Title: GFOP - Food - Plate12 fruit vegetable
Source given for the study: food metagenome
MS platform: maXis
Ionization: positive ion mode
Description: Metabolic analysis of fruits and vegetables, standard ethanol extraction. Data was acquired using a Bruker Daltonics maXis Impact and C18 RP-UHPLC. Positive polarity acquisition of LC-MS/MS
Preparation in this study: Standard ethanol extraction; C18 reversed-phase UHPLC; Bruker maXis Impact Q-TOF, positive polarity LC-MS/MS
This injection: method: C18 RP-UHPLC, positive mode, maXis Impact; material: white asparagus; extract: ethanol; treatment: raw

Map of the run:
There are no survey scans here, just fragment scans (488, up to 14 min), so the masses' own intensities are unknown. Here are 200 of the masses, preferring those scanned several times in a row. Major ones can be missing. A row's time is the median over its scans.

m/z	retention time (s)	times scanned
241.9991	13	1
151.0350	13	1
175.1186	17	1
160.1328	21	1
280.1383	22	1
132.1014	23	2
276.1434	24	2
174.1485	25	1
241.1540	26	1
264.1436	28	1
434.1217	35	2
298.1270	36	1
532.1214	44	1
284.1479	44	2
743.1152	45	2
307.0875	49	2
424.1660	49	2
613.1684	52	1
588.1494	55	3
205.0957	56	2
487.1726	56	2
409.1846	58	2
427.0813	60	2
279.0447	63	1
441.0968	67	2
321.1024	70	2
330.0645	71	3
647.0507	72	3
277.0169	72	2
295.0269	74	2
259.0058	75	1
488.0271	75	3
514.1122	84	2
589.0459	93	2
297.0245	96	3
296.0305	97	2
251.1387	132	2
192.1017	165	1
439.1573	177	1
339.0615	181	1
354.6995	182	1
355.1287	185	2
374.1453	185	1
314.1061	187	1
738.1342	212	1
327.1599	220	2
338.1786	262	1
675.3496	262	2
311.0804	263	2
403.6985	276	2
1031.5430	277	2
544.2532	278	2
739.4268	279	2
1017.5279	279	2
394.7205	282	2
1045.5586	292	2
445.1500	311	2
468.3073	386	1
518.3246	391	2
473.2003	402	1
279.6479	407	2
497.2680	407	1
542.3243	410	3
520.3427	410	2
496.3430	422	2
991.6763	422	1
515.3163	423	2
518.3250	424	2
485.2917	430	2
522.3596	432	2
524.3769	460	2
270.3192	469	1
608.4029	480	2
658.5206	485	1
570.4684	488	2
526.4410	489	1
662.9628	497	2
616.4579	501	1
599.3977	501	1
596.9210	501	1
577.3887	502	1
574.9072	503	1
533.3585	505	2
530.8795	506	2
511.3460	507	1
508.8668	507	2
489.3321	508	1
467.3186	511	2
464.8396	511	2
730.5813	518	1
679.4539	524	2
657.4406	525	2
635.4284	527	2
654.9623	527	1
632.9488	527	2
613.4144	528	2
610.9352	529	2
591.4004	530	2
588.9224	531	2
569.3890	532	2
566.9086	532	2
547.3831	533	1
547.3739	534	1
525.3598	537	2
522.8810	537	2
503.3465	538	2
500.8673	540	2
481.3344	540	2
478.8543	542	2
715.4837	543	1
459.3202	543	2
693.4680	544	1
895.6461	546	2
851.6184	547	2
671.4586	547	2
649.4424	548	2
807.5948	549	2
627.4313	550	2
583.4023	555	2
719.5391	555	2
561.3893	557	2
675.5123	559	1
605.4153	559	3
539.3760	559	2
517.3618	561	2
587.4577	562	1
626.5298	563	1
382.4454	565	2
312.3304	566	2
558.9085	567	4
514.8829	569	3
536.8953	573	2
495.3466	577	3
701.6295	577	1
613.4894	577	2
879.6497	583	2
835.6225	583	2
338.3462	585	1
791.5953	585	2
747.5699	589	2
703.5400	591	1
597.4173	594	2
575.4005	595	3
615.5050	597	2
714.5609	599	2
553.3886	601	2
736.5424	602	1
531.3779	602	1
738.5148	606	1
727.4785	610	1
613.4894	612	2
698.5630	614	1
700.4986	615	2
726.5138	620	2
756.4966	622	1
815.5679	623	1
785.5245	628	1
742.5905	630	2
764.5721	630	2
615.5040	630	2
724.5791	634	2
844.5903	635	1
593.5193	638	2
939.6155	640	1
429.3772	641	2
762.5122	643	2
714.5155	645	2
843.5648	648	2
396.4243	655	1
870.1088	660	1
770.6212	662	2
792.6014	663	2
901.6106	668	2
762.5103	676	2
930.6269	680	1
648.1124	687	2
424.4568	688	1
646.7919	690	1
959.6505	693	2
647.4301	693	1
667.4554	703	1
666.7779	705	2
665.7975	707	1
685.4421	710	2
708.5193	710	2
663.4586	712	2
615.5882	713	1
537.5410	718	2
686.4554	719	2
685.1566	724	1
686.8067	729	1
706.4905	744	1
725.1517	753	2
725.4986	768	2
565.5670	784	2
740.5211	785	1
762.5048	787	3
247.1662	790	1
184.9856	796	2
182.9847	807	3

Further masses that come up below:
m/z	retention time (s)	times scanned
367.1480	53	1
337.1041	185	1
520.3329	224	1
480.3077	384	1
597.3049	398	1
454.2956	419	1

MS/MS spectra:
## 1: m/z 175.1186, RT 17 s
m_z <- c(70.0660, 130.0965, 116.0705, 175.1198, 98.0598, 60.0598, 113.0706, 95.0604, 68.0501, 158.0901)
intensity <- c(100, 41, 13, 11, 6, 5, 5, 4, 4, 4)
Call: [M+H]+ of C6H14N4O2, probably Arginine, NC(N)=NCCCC(N)C(=O)O. Estimated probability 0.84. Class: Carboxylic acids and derivatives.
Peak formulas, by exact mass: 175.1198 C6H15N4O2+ precursor; 130.0965 C5H12N3O+ (CH3NO lost); 116.0705 C5H10NO2+ (*CCCC(N)C(=O)O); 113.0706 C5H9N2O+ (CH6N2O lost); 98.0598 C5H8NO+ (CH7N3O lost); 95.0604 C5H7N2+; 70.0660 C4H8N+; 68.0501 C4H6N+
Chance of each structure for C6H14N4O2 [M+H]+: Arginine, NC(N)=NCCCC(N)C(=O)O (0.84); not listed (0.16)

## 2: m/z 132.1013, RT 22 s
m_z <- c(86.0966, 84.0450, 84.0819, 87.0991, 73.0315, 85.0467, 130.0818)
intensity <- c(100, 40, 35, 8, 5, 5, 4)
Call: [M+H]+ of C6H13NO2; a weak lead is Leucine, CC(C)CC(N)C(=O)O or something close to it. Estimated probability 0.61. Class: Carboxylic acids and derivatives.
Peak formulas, by exact mass: 86.0966 C5H12N+ (CH2O2 lost); 84.0819 C5H10N+ (CH4O2 lost); 84.0450 C4H6NO+

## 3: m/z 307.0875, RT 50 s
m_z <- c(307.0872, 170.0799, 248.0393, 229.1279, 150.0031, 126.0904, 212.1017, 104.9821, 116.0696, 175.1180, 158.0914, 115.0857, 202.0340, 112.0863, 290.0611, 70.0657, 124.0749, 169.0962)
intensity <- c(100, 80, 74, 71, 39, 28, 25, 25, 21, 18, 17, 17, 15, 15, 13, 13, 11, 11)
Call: [M+H]+ of C10H18N4O3S2; best candidate, uncertain: NC(N)=NCCCC(NC(=O)C1CSSC1)C(=O)O. Estimated probability 0.51. Class: Carboxylic acids and derivatives.
Peak formulas, by exact mass: 307.0872 C10H19N4O3S2+ precursor; 290.0611 C10H16N3O3S2+ (NH3 lost); 248.0393 C9H14NO3S2+ (CH5N3 lost); 229.1279 C9H17N4O3+ (CH2S2 lost); 212.1017 C9H14N3O3+ (CH5NS2 lost); 202.0340 C8H12NOS2+; 175.1180 C6H15N4O2+; 170.0799 C8H12NO3+; 169.0962 C8H13N2O2+; 158.0914 C6H12N3O2+; 150.0031 C4H8NOS2+; 126.0904 C7H12NO+; 124.0749 C7H10NO+; 116.0696 C5H10NO2+; 115.0857 C5H11N2O+; 112.0863 C5H10N3+; 104.9821 C3H5S2+; 70.0657 C4H8N+
Chance of each structure for C10H18N4O3S2 [M+H]+: NC(N)=NCCCC(NC(=O)C1CSSC1)C(=O)O (0.51); not listed (0.49)

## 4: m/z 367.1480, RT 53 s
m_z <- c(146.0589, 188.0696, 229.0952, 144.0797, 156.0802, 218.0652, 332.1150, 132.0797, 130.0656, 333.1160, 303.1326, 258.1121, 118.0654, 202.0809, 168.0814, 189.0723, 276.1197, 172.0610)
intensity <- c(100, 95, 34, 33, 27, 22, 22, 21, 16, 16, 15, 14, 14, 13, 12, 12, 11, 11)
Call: Level 3: C17H22N2O7 | [M+H]+ | 1-beta-D-Glucopyranosyl-L-tryptophan or isomer | NC(Cc1cn(C2OC(CO)C(O)C(O)C2O)c2ccccc12)C(=O)O. Belongs to Nucleosides, nucleotides, and analogues / Nucleoside and nucleotide analogues.
Peak formulas, by exact mass: 332.1150 C17H18NO6+ (H2O + NH3 lost); 303.1326 C16H19N2O4+ (CH2O2 + H2O lost); 258.1121 C15H16NO3+; 229.0952 C13H13N2O2+; 218.0652 C8H12NO6+; 188.0696 C11H10NO2+; 172.0610 C7H10NO4+; 168.0814 C12H10N+; 156.0802 C11H10N+; 146.0589 C9H8NO+; 144.0797 C10H10N+; 132.0797 C9H10N+; 130.0656 C9H8N+; 118.0654 C8H8N+

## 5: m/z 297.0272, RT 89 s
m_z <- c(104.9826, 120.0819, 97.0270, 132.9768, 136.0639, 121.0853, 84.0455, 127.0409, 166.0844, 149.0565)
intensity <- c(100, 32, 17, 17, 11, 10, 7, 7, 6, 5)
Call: [M+Na]+ of C13H10N2O3S; best candidate, uncertain: Ensulizole, O=S(=O)(O)c1ccc2nc(-c3ccccc3)[nH]c2c1. This ion alone may not settle the call. Estimated probability 0.63.
Peak formulas, by exact mass: 84.0455 C4H6NO+

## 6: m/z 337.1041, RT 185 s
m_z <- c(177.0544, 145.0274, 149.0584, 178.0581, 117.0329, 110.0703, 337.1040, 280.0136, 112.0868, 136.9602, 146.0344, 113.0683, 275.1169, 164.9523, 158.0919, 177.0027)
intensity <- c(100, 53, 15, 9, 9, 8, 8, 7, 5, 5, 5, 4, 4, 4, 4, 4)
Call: Likely p-Hydroxyphenethyl trans-ferulate, COc1cc(C=CC(=O)OCCc2ccc(O)cc2)ccc1O or a close isomer (C18H18O5, [M+Na]+). Estimated probability 0.78.
Peak formulas, by exact mass: 337.1040 C18H18NaO5+ precursor; 177.0544 C10H9O3+; 117.0329 C8H5O+

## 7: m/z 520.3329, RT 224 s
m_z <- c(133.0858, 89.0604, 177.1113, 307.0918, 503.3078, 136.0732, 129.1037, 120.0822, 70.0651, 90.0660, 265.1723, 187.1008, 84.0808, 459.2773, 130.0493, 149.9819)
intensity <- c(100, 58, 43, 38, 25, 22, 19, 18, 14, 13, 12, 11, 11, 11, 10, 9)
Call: Best structure, with high confidence: undecaethylene glycol, OCCOCCOCCOCCOCCOCCOCCOCCOCCOCCOCCO (C22H46O12, [M+NH4]+). Estimated probability 0.90. Class: Organooxygen compounds.
Peak formulas, by exact mass: 503.3078 C22H47O12+ (NH3 lost); 459.2773 C20H43O11+ (*OCCOCCOCCOCCOCCOCCOCCOCCOCCOCCO); 177.1113 C8H17O4+ (*CCOCCOCCOCCO); 133.0858 C6H13O3+ (*CCOCCOCCO); 89.0604 C4H9O2+ (*CCOCCO)
Chance of each structure for C22H46O12 [M+NH4]+: undecaethylene glycol, OCCOCCOCCOCCOCCOCCOCCOCCOCCOCCOCCO (0.90); not listed (0.10)

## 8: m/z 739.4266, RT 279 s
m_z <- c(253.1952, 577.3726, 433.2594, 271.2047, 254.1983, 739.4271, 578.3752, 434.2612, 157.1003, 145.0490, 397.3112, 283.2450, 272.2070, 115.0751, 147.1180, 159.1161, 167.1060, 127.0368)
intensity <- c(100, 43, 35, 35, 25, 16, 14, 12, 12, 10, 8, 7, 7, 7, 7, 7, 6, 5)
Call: [M+H-H2O]+ of C39H64O14; a weak lead is CC(CCC1(O)OC2CC3C4CC=C5CC(OC6OC(CO)C(O)C(O)C6O)CCC5(C)C4CCC3(C)C2C1C)COC1OC(CO)C(O)C(O)C1O or something close to it. Estimated probability 0.51. Class: Steroids and steroid derivatives.
Peak formulas, by exact mass: 739.4271 C39H63O13+ precursor; 577.3726 C33H53O8+; 433.2594 C25H37O6+; 397.3112 C27H41O2+; 271.2047 C19H27O+; 253.1952 C19H25+; 167.1060 C10H15O2+; 159.1161 C12H15+; 157.1003 C12H13+; 147.1180 C11H15+; 145.0490 C6H9O4+; 115.0751 C6H11O2+
Chance of each structure: CC(CCC1(O)OC2CC3C4CC=C5CC(OC6OC(CO)C(O)C(O)C6O)CCC5(C)C4CCC3(C)C2C1C)COC1OC(CO)C(O)C(O)C1O as [M+H-H2O]+ (0.13); Funkioside C, CC1CCC2(OC1)OC1CC3C4CC=C5CC(OC6OC(CO)C(OC7OC(CO)C(O)C(O)C7O)C(O)C6O)CCC5(C)C4CCC3(C)C1C2C as [M+H]+ (0.13); Melongoside F, CC1CCC2(OC1)OC1CC3C4CC=C5CC(OC6OC(CO)C(O)C(O)C6OC6OC(CO)C(O)C(O)C6O)CCC5(C)C4CCC3(C)C1C2C as [M+H]+ (0.07); CC1CCC2(OC1)OC1CC3C4CC=C5CC(OC6OC(CO)C(O)C(OC7OC(CO)C(O)C(O)C7O)C6O)CCC5(C)C4CCC3(C)C1C2C as [M+H]+ (0.04); not listed (0.63)

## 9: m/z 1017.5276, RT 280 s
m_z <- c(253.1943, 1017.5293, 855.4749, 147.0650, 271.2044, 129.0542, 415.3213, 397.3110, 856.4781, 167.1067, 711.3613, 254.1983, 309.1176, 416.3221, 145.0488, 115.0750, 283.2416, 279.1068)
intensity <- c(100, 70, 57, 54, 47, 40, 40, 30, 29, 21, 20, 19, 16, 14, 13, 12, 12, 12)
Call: [M+H-H2O]+ of C50H82O22; a weak lead is Parisaponin I, CC(CCC1(O)OC2CC3C4CC=C5CC(OC6OC(CO)C(OC7OC(CO)C(O)C7O)C(O)C6OC6OC(C)C(O)C(O)C6O)CCC5(C)C4CCC3(C)C2C1C)COC1OC(CO)C(O)C(O)C1O or something close to it. Estimated probability 0.52. Class: Steroids and steroid derivatives.
Peak formulas, by exact mass: 1017.5293 C50H81O21+ precursor; 855.4749 C44H71O16+; 415.3213 C27H43O3+; 397.3110 C27H41O2+; 309.1176 C12H21O9+; 283.2416 C21H31+; 279.1068 C11H19O8+; 271.2044 C19H27O+; 253.1943 C19H25+; 167.1067 C10H15O2+; 147.0650 C6H11O4+; 145.0488 C6H9O4+; 129.0542 C6H9O3+; 115.0750 C6H11O2+

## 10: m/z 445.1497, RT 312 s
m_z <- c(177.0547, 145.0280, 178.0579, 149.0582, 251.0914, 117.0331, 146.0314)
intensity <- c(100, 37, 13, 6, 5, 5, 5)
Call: [M+H]+ of C23H24O9; best candidate, uncertain: Diferuloyl glycerol, COc1cc(C=CC(=O)OCC(O)COC(=O)C=Cc2ccc(O)c(OC)c2)ccc1O. Estimated probability 0.61. Class: Cinnamic acids and derivatives.
Peak formulas, by exact mass: 251.0914 C13H15O5+; 177.0547 C10H9O3+; 149.0582 C9H9O2+; 145.0280 C9H5O2+; 117.0331 C8H5O+
Chance of each structure for C23H24O9 [M+H]+: Diferuloyl glycerol, COc1cc(C=CC(=O)OCC(O)COC(=O)C=Cc2ccc(O)c(OC)c2)ccc1O (0.61); 1,2-diferuloyl-glycerol, COc1cc(C=CC(=O)OCC(CO)OC(=O)C=Cc2ccc(O)c(OC)c2)ccc1O (0.26); not listed (0.13)

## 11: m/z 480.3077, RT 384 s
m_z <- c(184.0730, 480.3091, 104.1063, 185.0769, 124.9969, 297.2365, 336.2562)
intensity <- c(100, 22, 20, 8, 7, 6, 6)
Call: [M+H]+ of LPC 15:1, C23H46NO7P (rule-based lipid annotation).
Peak formulas, by exact mass: 480.3091 C23H47NO7P+ precursor; 184.0730 C5H15NO4P+; 104.1063 C5H14NO+

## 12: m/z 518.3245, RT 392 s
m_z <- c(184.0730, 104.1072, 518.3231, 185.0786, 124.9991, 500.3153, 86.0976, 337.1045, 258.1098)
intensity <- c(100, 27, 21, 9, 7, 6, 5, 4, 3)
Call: Lipid: LPC 18:3 (C26H48NO7P, [M+H]+). Double-bond position and branching are not determined.
Peak formulas, by exact mass: 518.3231 C26H49NO7P+ precursor; 500.3153 C26H47NO6P+ (H2O lost); 184.0730 C5H15NO4P+; 124.9991 C2H6O4P+; 104.1072 C5H14NO+; 86.0976 C5H12N+

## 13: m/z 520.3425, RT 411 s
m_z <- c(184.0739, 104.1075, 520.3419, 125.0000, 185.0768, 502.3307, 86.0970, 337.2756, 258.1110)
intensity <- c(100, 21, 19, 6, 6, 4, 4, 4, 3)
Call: Lipid: LPC 18:2 (C26H50NO7P, [M+H]+).
Peak formulas, by exact mass: 520.3419 C26H51NO7P+ precursor; 502.3307 C26H49NO6P+ (H2O lost); 125.0000 C2H6O4P+; 104.1075 C5H14NO+

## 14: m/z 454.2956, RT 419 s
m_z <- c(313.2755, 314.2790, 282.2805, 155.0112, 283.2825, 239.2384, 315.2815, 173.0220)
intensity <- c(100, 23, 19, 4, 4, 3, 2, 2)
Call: Level 3: LPE 16:0 | C21H44NO7P | [M+H]+. The spectrum gives chain length, not branching or attachment site.
Peak formulas, by exact mass: 313.2755 C19H37O3+; 282.2805 C18H36NO+

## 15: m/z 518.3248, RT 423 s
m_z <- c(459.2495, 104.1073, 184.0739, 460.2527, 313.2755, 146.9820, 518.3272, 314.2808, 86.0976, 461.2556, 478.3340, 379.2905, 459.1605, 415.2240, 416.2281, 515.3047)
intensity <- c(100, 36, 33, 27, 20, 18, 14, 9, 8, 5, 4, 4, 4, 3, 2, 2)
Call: [M+Na]+ of C24H50NO7P. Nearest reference: LPC 16:0; the fit is partial. The spectrum gives chain length, not branching or attachment site. Compound class: lysophosphatidylcholine.
Peak formulas, by exact mass: 459.2495 C21H41NaO7P+ (C3H9N lost); 104.1073 C5H14NO+; 86.0976 C5H12N+

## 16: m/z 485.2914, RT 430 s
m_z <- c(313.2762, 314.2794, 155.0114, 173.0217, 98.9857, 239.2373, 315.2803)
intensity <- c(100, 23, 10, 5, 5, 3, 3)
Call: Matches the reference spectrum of LPG 16:0: C22H45O9P, ion [M+H]+. The spectrum gives chain length, not branching or attachment site. Compound class: lysophosphatidylglycerol.
Peak formulas, by exact mass: 313.2762 C19H37O3+; 239.2373 C16H31O+

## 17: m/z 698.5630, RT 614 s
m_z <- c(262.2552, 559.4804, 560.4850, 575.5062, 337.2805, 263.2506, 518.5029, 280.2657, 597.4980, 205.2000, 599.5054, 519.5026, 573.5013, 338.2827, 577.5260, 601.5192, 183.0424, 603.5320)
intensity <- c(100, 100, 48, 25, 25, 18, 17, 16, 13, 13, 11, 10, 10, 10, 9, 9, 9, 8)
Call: Tentatively the lipid HexCer 34:2;O2 (C40H75NO8, [M+H]+). A better scan would help confirm this. Estimated probability 0.64.
Peak formulas, by exact mass: 603.5320 C39H71O4+ (CH5NO4 lost); 601.5192 C39H69O4+; 599.5054 C39H67O4+; 575.5062 C37H67O4+; 573.5013 C34H69O6+; 280.2657 C18H34NO+; 262.2552 C18H32N+; 183.0424 C12H7O2+

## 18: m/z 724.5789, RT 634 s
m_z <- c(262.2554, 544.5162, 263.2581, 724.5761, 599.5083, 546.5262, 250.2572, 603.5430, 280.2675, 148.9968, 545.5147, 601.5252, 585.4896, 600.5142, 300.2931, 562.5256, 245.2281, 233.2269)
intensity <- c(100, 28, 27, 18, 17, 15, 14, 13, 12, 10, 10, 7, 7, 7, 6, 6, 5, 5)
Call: Tentatively the lipid HexCer 36:3;O2 (C42H77NO8, [M+H]+). Estimated probability 0.52.
Peak formulas, by exact mass: 724.5761 C42H78NO8+ precursor; 599.5083 C39H67O4+; 546.5262 C36H68NO2+; 545.5147 C33H69O5+; 262.2554 C18H32N+; 245.2281 C18H29+; 233.2269 C17H29+

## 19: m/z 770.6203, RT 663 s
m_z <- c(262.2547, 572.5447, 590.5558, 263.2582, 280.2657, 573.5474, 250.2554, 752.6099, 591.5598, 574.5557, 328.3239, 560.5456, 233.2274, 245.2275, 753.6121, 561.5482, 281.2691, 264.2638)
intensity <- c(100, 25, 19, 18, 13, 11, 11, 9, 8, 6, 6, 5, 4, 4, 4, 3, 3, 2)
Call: [M+H]+ of HexCer 38:2;O3, C44H83NO9. Estimated probability 0.99.
Peak formulas, by exact mass: 752.6099 C44H82NO8+ (H2O lost); 590.5558 C38H72NO3+; 574.5557 C38H72NO2+; 572.5447 C38H70NO2+; 560.5456 C37H70NO2+; 328.3239 C20H42NO2+; 280.2657 C18H34NO+; 262.2547 C18H32N+; 250.2554 C17H32N+; 245.2275 C18H29+; 233.2274 C17H29+

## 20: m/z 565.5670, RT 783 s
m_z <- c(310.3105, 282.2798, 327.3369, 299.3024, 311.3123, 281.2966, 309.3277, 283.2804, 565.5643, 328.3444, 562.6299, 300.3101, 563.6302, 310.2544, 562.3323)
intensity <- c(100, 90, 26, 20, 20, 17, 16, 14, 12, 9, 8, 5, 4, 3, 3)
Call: [M+H]+ of C36H72N2O2; a weak lead is N-[2-(hexadecanoylamino)ethyl]octadecanamide, CCCCCCCCCCCCCCCCCC(=O)NCCNC(=O)CCCCCCCCCCCCCCC or something close to it. Estimated probability 0.58. Class: Fatty Acyls.
Peak formulas, by exact mass: 565.5643 C36H73N2O2+ precursor; 327.3369 C20H43N2O+; 310.3105 C20H40NO+; 309.3277 C20H41N2+; 299.3024 C18H39N2O+; 282.2798 C18H36NO+; 281.2966 C18H37N2+

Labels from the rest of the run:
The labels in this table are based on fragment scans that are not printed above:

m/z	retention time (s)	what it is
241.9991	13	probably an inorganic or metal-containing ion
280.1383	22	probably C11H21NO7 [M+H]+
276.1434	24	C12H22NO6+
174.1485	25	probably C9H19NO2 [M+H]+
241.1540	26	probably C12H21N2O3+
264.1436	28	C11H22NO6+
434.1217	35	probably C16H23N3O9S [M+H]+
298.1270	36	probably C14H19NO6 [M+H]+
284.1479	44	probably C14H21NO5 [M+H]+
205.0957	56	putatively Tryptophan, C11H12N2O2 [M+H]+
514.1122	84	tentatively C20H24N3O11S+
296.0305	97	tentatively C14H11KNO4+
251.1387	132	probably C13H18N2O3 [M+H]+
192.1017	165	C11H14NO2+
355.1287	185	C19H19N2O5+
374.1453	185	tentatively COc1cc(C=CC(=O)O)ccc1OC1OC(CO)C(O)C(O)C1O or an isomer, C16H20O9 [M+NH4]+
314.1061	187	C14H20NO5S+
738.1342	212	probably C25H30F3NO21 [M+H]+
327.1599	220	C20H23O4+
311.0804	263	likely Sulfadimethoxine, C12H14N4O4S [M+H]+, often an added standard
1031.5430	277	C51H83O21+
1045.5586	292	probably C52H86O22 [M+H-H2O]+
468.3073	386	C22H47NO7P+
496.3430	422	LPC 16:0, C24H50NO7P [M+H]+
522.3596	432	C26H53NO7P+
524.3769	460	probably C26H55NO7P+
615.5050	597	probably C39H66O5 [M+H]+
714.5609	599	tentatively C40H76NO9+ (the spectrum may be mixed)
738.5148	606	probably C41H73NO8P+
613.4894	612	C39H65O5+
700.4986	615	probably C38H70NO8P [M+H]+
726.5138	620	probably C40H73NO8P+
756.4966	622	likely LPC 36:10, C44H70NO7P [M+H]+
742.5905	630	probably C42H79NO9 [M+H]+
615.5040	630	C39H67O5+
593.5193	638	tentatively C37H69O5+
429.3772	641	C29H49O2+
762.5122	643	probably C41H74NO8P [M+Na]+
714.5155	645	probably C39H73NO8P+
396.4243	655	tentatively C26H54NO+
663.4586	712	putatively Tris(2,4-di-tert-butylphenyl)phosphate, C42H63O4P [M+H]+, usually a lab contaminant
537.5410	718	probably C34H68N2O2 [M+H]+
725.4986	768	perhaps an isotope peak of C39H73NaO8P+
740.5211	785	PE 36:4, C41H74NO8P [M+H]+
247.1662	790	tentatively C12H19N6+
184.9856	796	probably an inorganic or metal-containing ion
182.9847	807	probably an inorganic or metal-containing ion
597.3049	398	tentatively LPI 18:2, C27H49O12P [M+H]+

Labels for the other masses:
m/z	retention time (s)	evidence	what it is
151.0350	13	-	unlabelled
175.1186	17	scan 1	likely Arginine, C6H14N4O2 [M+H]+
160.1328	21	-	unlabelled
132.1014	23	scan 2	tentatively Leucine or an isomer, C6H13NO2 [M+H]+
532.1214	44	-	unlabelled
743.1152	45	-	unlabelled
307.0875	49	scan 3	tentatively NC(N)=NCCCC(NC(=O)C1CSSC1)C(=O)O, C10H18N4O3S2 [M+H]+
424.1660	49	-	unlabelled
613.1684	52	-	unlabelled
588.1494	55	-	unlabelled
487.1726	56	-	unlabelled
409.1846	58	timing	probably [2M+H]+ of the molecule that gives 205.0957 (putatively Tryptophan)
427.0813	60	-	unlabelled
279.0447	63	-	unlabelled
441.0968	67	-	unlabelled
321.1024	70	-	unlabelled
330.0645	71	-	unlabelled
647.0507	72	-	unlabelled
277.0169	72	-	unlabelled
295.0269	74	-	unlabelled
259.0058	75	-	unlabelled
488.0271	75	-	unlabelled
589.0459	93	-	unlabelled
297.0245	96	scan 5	tentatively Ensulizole, C13H10N2O3S [M+Na]+, usually a lab contaminant
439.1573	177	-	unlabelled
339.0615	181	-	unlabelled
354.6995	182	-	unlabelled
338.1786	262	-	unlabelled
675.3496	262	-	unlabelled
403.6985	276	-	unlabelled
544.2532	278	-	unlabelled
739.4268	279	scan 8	tentatively CC(CCC1(O)OC2CC3C4CC=C5CC(OC6OC(CO)C(O)C(O)C6O)CCC5(C)C4CCC3(C)C2C1C)COC1OC(CO)C(O)C(O)C1O or an isomer, C39H64O14 [M+H-H2O]+
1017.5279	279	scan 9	tentatively Parisaponin I or an isomer, C50H82O22 [M+H-H2O]+
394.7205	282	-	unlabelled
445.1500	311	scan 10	tentatively Diferuloyl glycerol, C23H24O9 [M+H]+
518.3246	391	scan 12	LPC 18:3, C26H48NO7P [M+H]+
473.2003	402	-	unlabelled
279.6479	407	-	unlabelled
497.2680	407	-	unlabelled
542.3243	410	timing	probably [M+Na]+ of the molecule that gives 520.3427 (LPC 18:2)
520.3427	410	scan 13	LPC 18:2, C26H50NO7P [M+H]+
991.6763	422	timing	probably [2M+H]+ of the molecule that gives 496.3430 (LPC 16:0)
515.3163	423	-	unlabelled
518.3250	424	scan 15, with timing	probably [M+Na]+ of the molecule that gives 496.3430 (LPC 16:0)
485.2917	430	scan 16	putatively LPG 16:0, C22H45O9P [M+H]+
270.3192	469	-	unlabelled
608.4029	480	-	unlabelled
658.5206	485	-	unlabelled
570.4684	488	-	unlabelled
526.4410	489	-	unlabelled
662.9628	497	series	probably an ethoxylated polymer, one of a series with steps of C2H4O
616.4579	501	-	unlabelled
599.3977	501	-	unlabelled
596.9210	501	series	probably an ethoxylated polymer, one of a series with steps of C2H4O
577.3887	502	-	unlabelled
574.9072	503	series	probably an ethoxylated polymer, one of a series with steps of C2H4O
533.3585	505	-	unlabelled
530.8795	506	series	probably an ethoxylated polymer, one of a series with steps of C2H4O
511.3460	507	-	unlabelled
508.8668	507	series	probably an ethoxylated polymer, one of a series with steps of C2H4O
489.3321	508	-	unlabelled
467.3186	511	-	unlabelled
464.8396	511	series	probably an ethoxylated polymer, one of a series with steps of C2H4O
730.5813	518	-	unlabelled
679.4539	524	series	probably an ethoxylated polymer, one of a series with steps of C2H4O
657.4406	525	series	probably an ethoxylated polymer, one of a series with steps of C2H4O
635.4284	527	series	probably an ethoxylated polymer, one of a series with steps of C2H4O
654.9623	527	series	probably an ethoxylated polymer, one of a series with steps of C2H4O
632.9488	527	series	probably an ethoxylated polymer, one of a series with steps of C2H4O
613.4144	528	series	probably an ethoxylated polymer, one of a series with steps of C2H4O
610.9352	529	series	probably an ethoxylated polymer, one of a series with steps of C2H4O
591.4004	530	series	probably an ethoxylated polymer, one of a series with steps of C2H4O
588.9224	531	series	probably an ethoxylated polymer, one of a series with steps of C2H4O
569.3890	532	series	probably an ethoxylated polymer, one of a series with steps of C2H4O
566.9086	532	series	probably an ethoxylated polymer, one of a series with steps of C2H4O
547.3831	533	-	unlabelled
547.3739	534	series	probably an ethoxylated polymer, one of a series with steps of C2H4O
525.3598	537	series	probably an ethoxylated polymer, one of a series with steps of C2H4O
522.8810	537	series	probably an ethoxylated polymer, one of a series with steps of C2H4O
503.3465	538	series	probably an ethoxylated polymer, one of a series with steps of C2H4O
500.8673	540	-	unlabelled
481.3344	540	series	probably an ethoxylated polymer, one of a series with steps of C2H4O
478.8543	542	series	probably an ethoxylated polymer, one of a series with steps of C2H4O
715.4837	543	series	probably an ethoxylated polymer, one of a series with steps of C2H4O
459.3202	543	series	probably an ethoxylated polymer, one of a series with steps of C2H4O
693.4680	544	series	probably an ethoxylated polymer, one of a series with steps of C2H4O
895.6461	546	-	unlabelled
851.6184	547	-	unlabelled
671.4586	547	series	probably an ethoxylated polymer, one of a series with steps of C2H4O
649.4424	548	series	probably an ethoxylated polymer, one of a series with steps of C2H4O
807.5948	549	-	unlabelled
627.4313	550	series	probably an ethoxylated polymer, one of a series with steps of C2H4O
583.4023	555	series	probably an ethoxylated polymer, one of a series with steps of C2H4O
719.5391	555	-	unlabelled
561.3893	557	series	probably an ethoxylated polymer, one of a series with steps of C2H4O
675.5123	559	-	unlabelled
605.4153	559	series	probably an ethoxylated polymer, one of a series with steps of C2H4O
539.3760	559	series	probably an ethoxylated polymer, one of a series with steps of C2H4O
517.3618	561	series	probably an ethoxylated polymer, one of a series with steps of C2H4O
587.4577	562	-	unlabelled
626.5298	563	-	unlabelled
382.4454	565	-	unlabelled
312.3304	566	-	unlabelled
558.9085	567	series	probably an ethoxylated polymer, one of a series with steps of C2H4O
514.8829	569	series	probably an ethoxylated polymer, one of a series with steps of C2H4O
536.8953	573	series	probably an ethoxylated polymer, one of a series with steps of C2H4O
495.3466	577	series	probably an ethoxylated polymer, one of a series with steps of C2H4O
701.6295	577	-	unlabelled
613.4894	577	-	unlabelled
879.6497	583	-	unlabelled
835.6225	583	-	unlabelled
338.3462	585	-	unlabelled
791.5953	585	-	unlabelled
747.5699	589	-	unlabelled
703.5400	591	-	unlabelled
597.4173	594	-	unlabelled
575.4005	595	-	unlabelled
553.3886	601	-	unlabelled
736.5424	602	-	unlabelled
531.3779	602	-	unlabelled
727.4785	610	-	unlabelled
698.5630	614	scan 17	tentatively HexCer 34:2;O2, C40H75NO8 [M+H]+
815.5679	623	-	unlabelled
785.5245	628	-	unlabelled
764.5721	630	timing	probably [M+Na]+ of the molecule that gives 742.5905 (C42H79NO9)
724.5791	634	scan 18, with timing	tentatively HexCer 36:3;O2, C42H77NO8 [M+H]+, though it may just be [M+H-H2O]+ of the molecule that gives 742.5905 (C42H79NO9)
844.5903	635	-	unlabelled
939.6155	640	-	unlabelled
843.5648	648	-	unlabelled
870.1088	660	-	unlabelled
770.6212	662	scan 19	HexCer 38:2;O3, C44H83NO9 [M+H]+
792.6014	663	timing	probably [M+Na]+ of the molecule that gives 770.6212 (HexCer 38:2;O3)
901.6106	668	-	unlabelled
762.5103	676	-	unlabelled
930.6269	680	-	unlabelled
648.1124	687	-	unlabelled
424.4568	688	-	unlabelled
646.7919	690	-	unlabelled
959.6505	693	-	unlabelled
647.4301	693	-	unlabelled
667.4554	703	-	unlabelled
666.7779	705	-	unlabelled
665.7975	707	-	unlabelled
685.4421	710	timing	probably [M+Na]+ of the molecule that gives 663.4586 (putatively Tris(2,4-di-tert-butylphenyl)phosphate), usually a lab contaminant
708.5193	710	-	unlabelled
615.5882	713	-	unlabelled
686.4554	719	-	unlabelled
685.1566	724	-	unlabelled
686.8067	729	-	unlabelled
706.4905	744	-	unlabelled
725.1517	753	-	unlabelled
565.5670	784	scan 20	tentatively N-[2-(hexadecanoylamino)ethyl]octadecanamide or an isomer, C36H72N2O2 [M+H]+, usually a lab contaminant
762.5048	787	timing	probably [M+Na]+ of the molecule that gives 740.5211 (PE 36:4)
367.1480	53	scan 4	tentatively 1-beta-D-Glucopyranosyl-L-tryptophan or an isomer, C17H22N2O7 [M+H]+
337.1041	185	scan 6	likely p-Hydroxyphenethyl trans-ferulate or an isomer, C18H18O5 [M+Na]+
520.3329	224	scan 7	undecaethylene glycol, C22H46O12 [M+NH4]+, usually a lab contaminant
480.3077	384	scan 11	LPC 15:1, C23H46NO7P [M+H]+
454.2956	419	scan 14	LPE 16:0, C21H44NO7P [M+H]+

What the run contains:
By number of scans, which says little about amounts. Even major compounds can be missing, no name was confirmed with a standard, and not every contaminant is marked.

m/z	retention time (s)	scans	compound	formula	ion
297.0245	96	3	tentatively Ensulizole, usually a lab contaminant	C13H10N2O3S	[M+Na]+
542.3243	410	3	LPC 18:2	C26H50NO7P	probably [M+Na]+
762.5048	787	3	PE 36:4	C41H74NO8P	probably [M+Na]+
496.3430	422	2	LPC 16:0	C24H50NO7P	[M+H]+
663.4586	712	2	putatively Tris(2,4-di-tert-butylphenyl)phosphate, usually a lab contaminant	C42H63O4P	[M+H]+
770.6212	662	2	HexCer 38:2;O3	C44H83NO9	[M+H]+
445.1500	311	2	tentatively Diferuloyl glycerol	C23H24O9	[M+H]+
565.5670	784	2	tentatively N-[2-(hexadecanoylamino)ethyl]octadecanamide or an isomer, usually a lab contaminant	C36H72N2O2	[M+H]+
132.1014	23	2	tentatively Leucine or an isomer	C6H13NO2	[M+H]+
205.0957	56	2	putatively Tryptophan	C11H12N2O2	[M+H]+
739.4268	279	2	tentatively CC(CCC1(O)OC2CC3C4CC=C5CC(OC6OC(CO)C(O)C(O)C6O)CCC5(C)C4CCC3(C)C2C1C)COC1OC(CO)C(O)C(O)C1O or an isomer	C39H64O14	[M+H-H2O]+
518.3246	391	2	LPC 18:3	C26H48NO7P	[M+H]+
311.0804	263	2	likely Sulfadimethoxine, often an added standard	C12H14N4O4S	[M+H]+
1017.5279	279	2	tentatively Parisaponin I or an isomer	C50H82O22	[M+H-H2O]+
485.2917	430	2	putatively LPG 16:0	C22H45O9P	[M+H]+
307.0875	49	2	tentatively NC(N)=NCCCC(NC(=O)C1CSSC1)C(=O)O	C10H18N4O3S2	[M+H]+
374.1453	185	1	tentatively COc1cc(C=CC(=O)O)ccc1OC1OC(CO)C(O)C(O)C1O or an isomer	C16H20O9	[M+NH4]+
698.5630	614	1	tentatively HexCer 34:2;O2	C40H75NO8	[M+H]+
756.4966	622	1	likely LPC 36:10	C44H70NO7P	[M+H]+
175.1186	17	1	likely Arginine	C6H14N4O2	[M+H]+
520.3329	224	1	undecaethylene glycol, usually a lab contaminant	C22H46O12	[M+NH4]+
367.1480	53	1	tentatively 1-beta-D-Glucopyranosyl-L-tryptophan or an isomer	C17H22N2O7	[M+H]+
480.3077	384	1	LPC 15:1	C23H46NO7P	[M+H]+
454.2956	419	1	LPE 16:0	C21H44NO7P	[M+H]+
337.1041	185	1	likely p-Hydroxyphenethyl trans-ferulate or an isomer	C18H18O5	[M+Na]+
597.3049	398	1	tentatively LPI 18:2	C27H49O12P	[M+H]+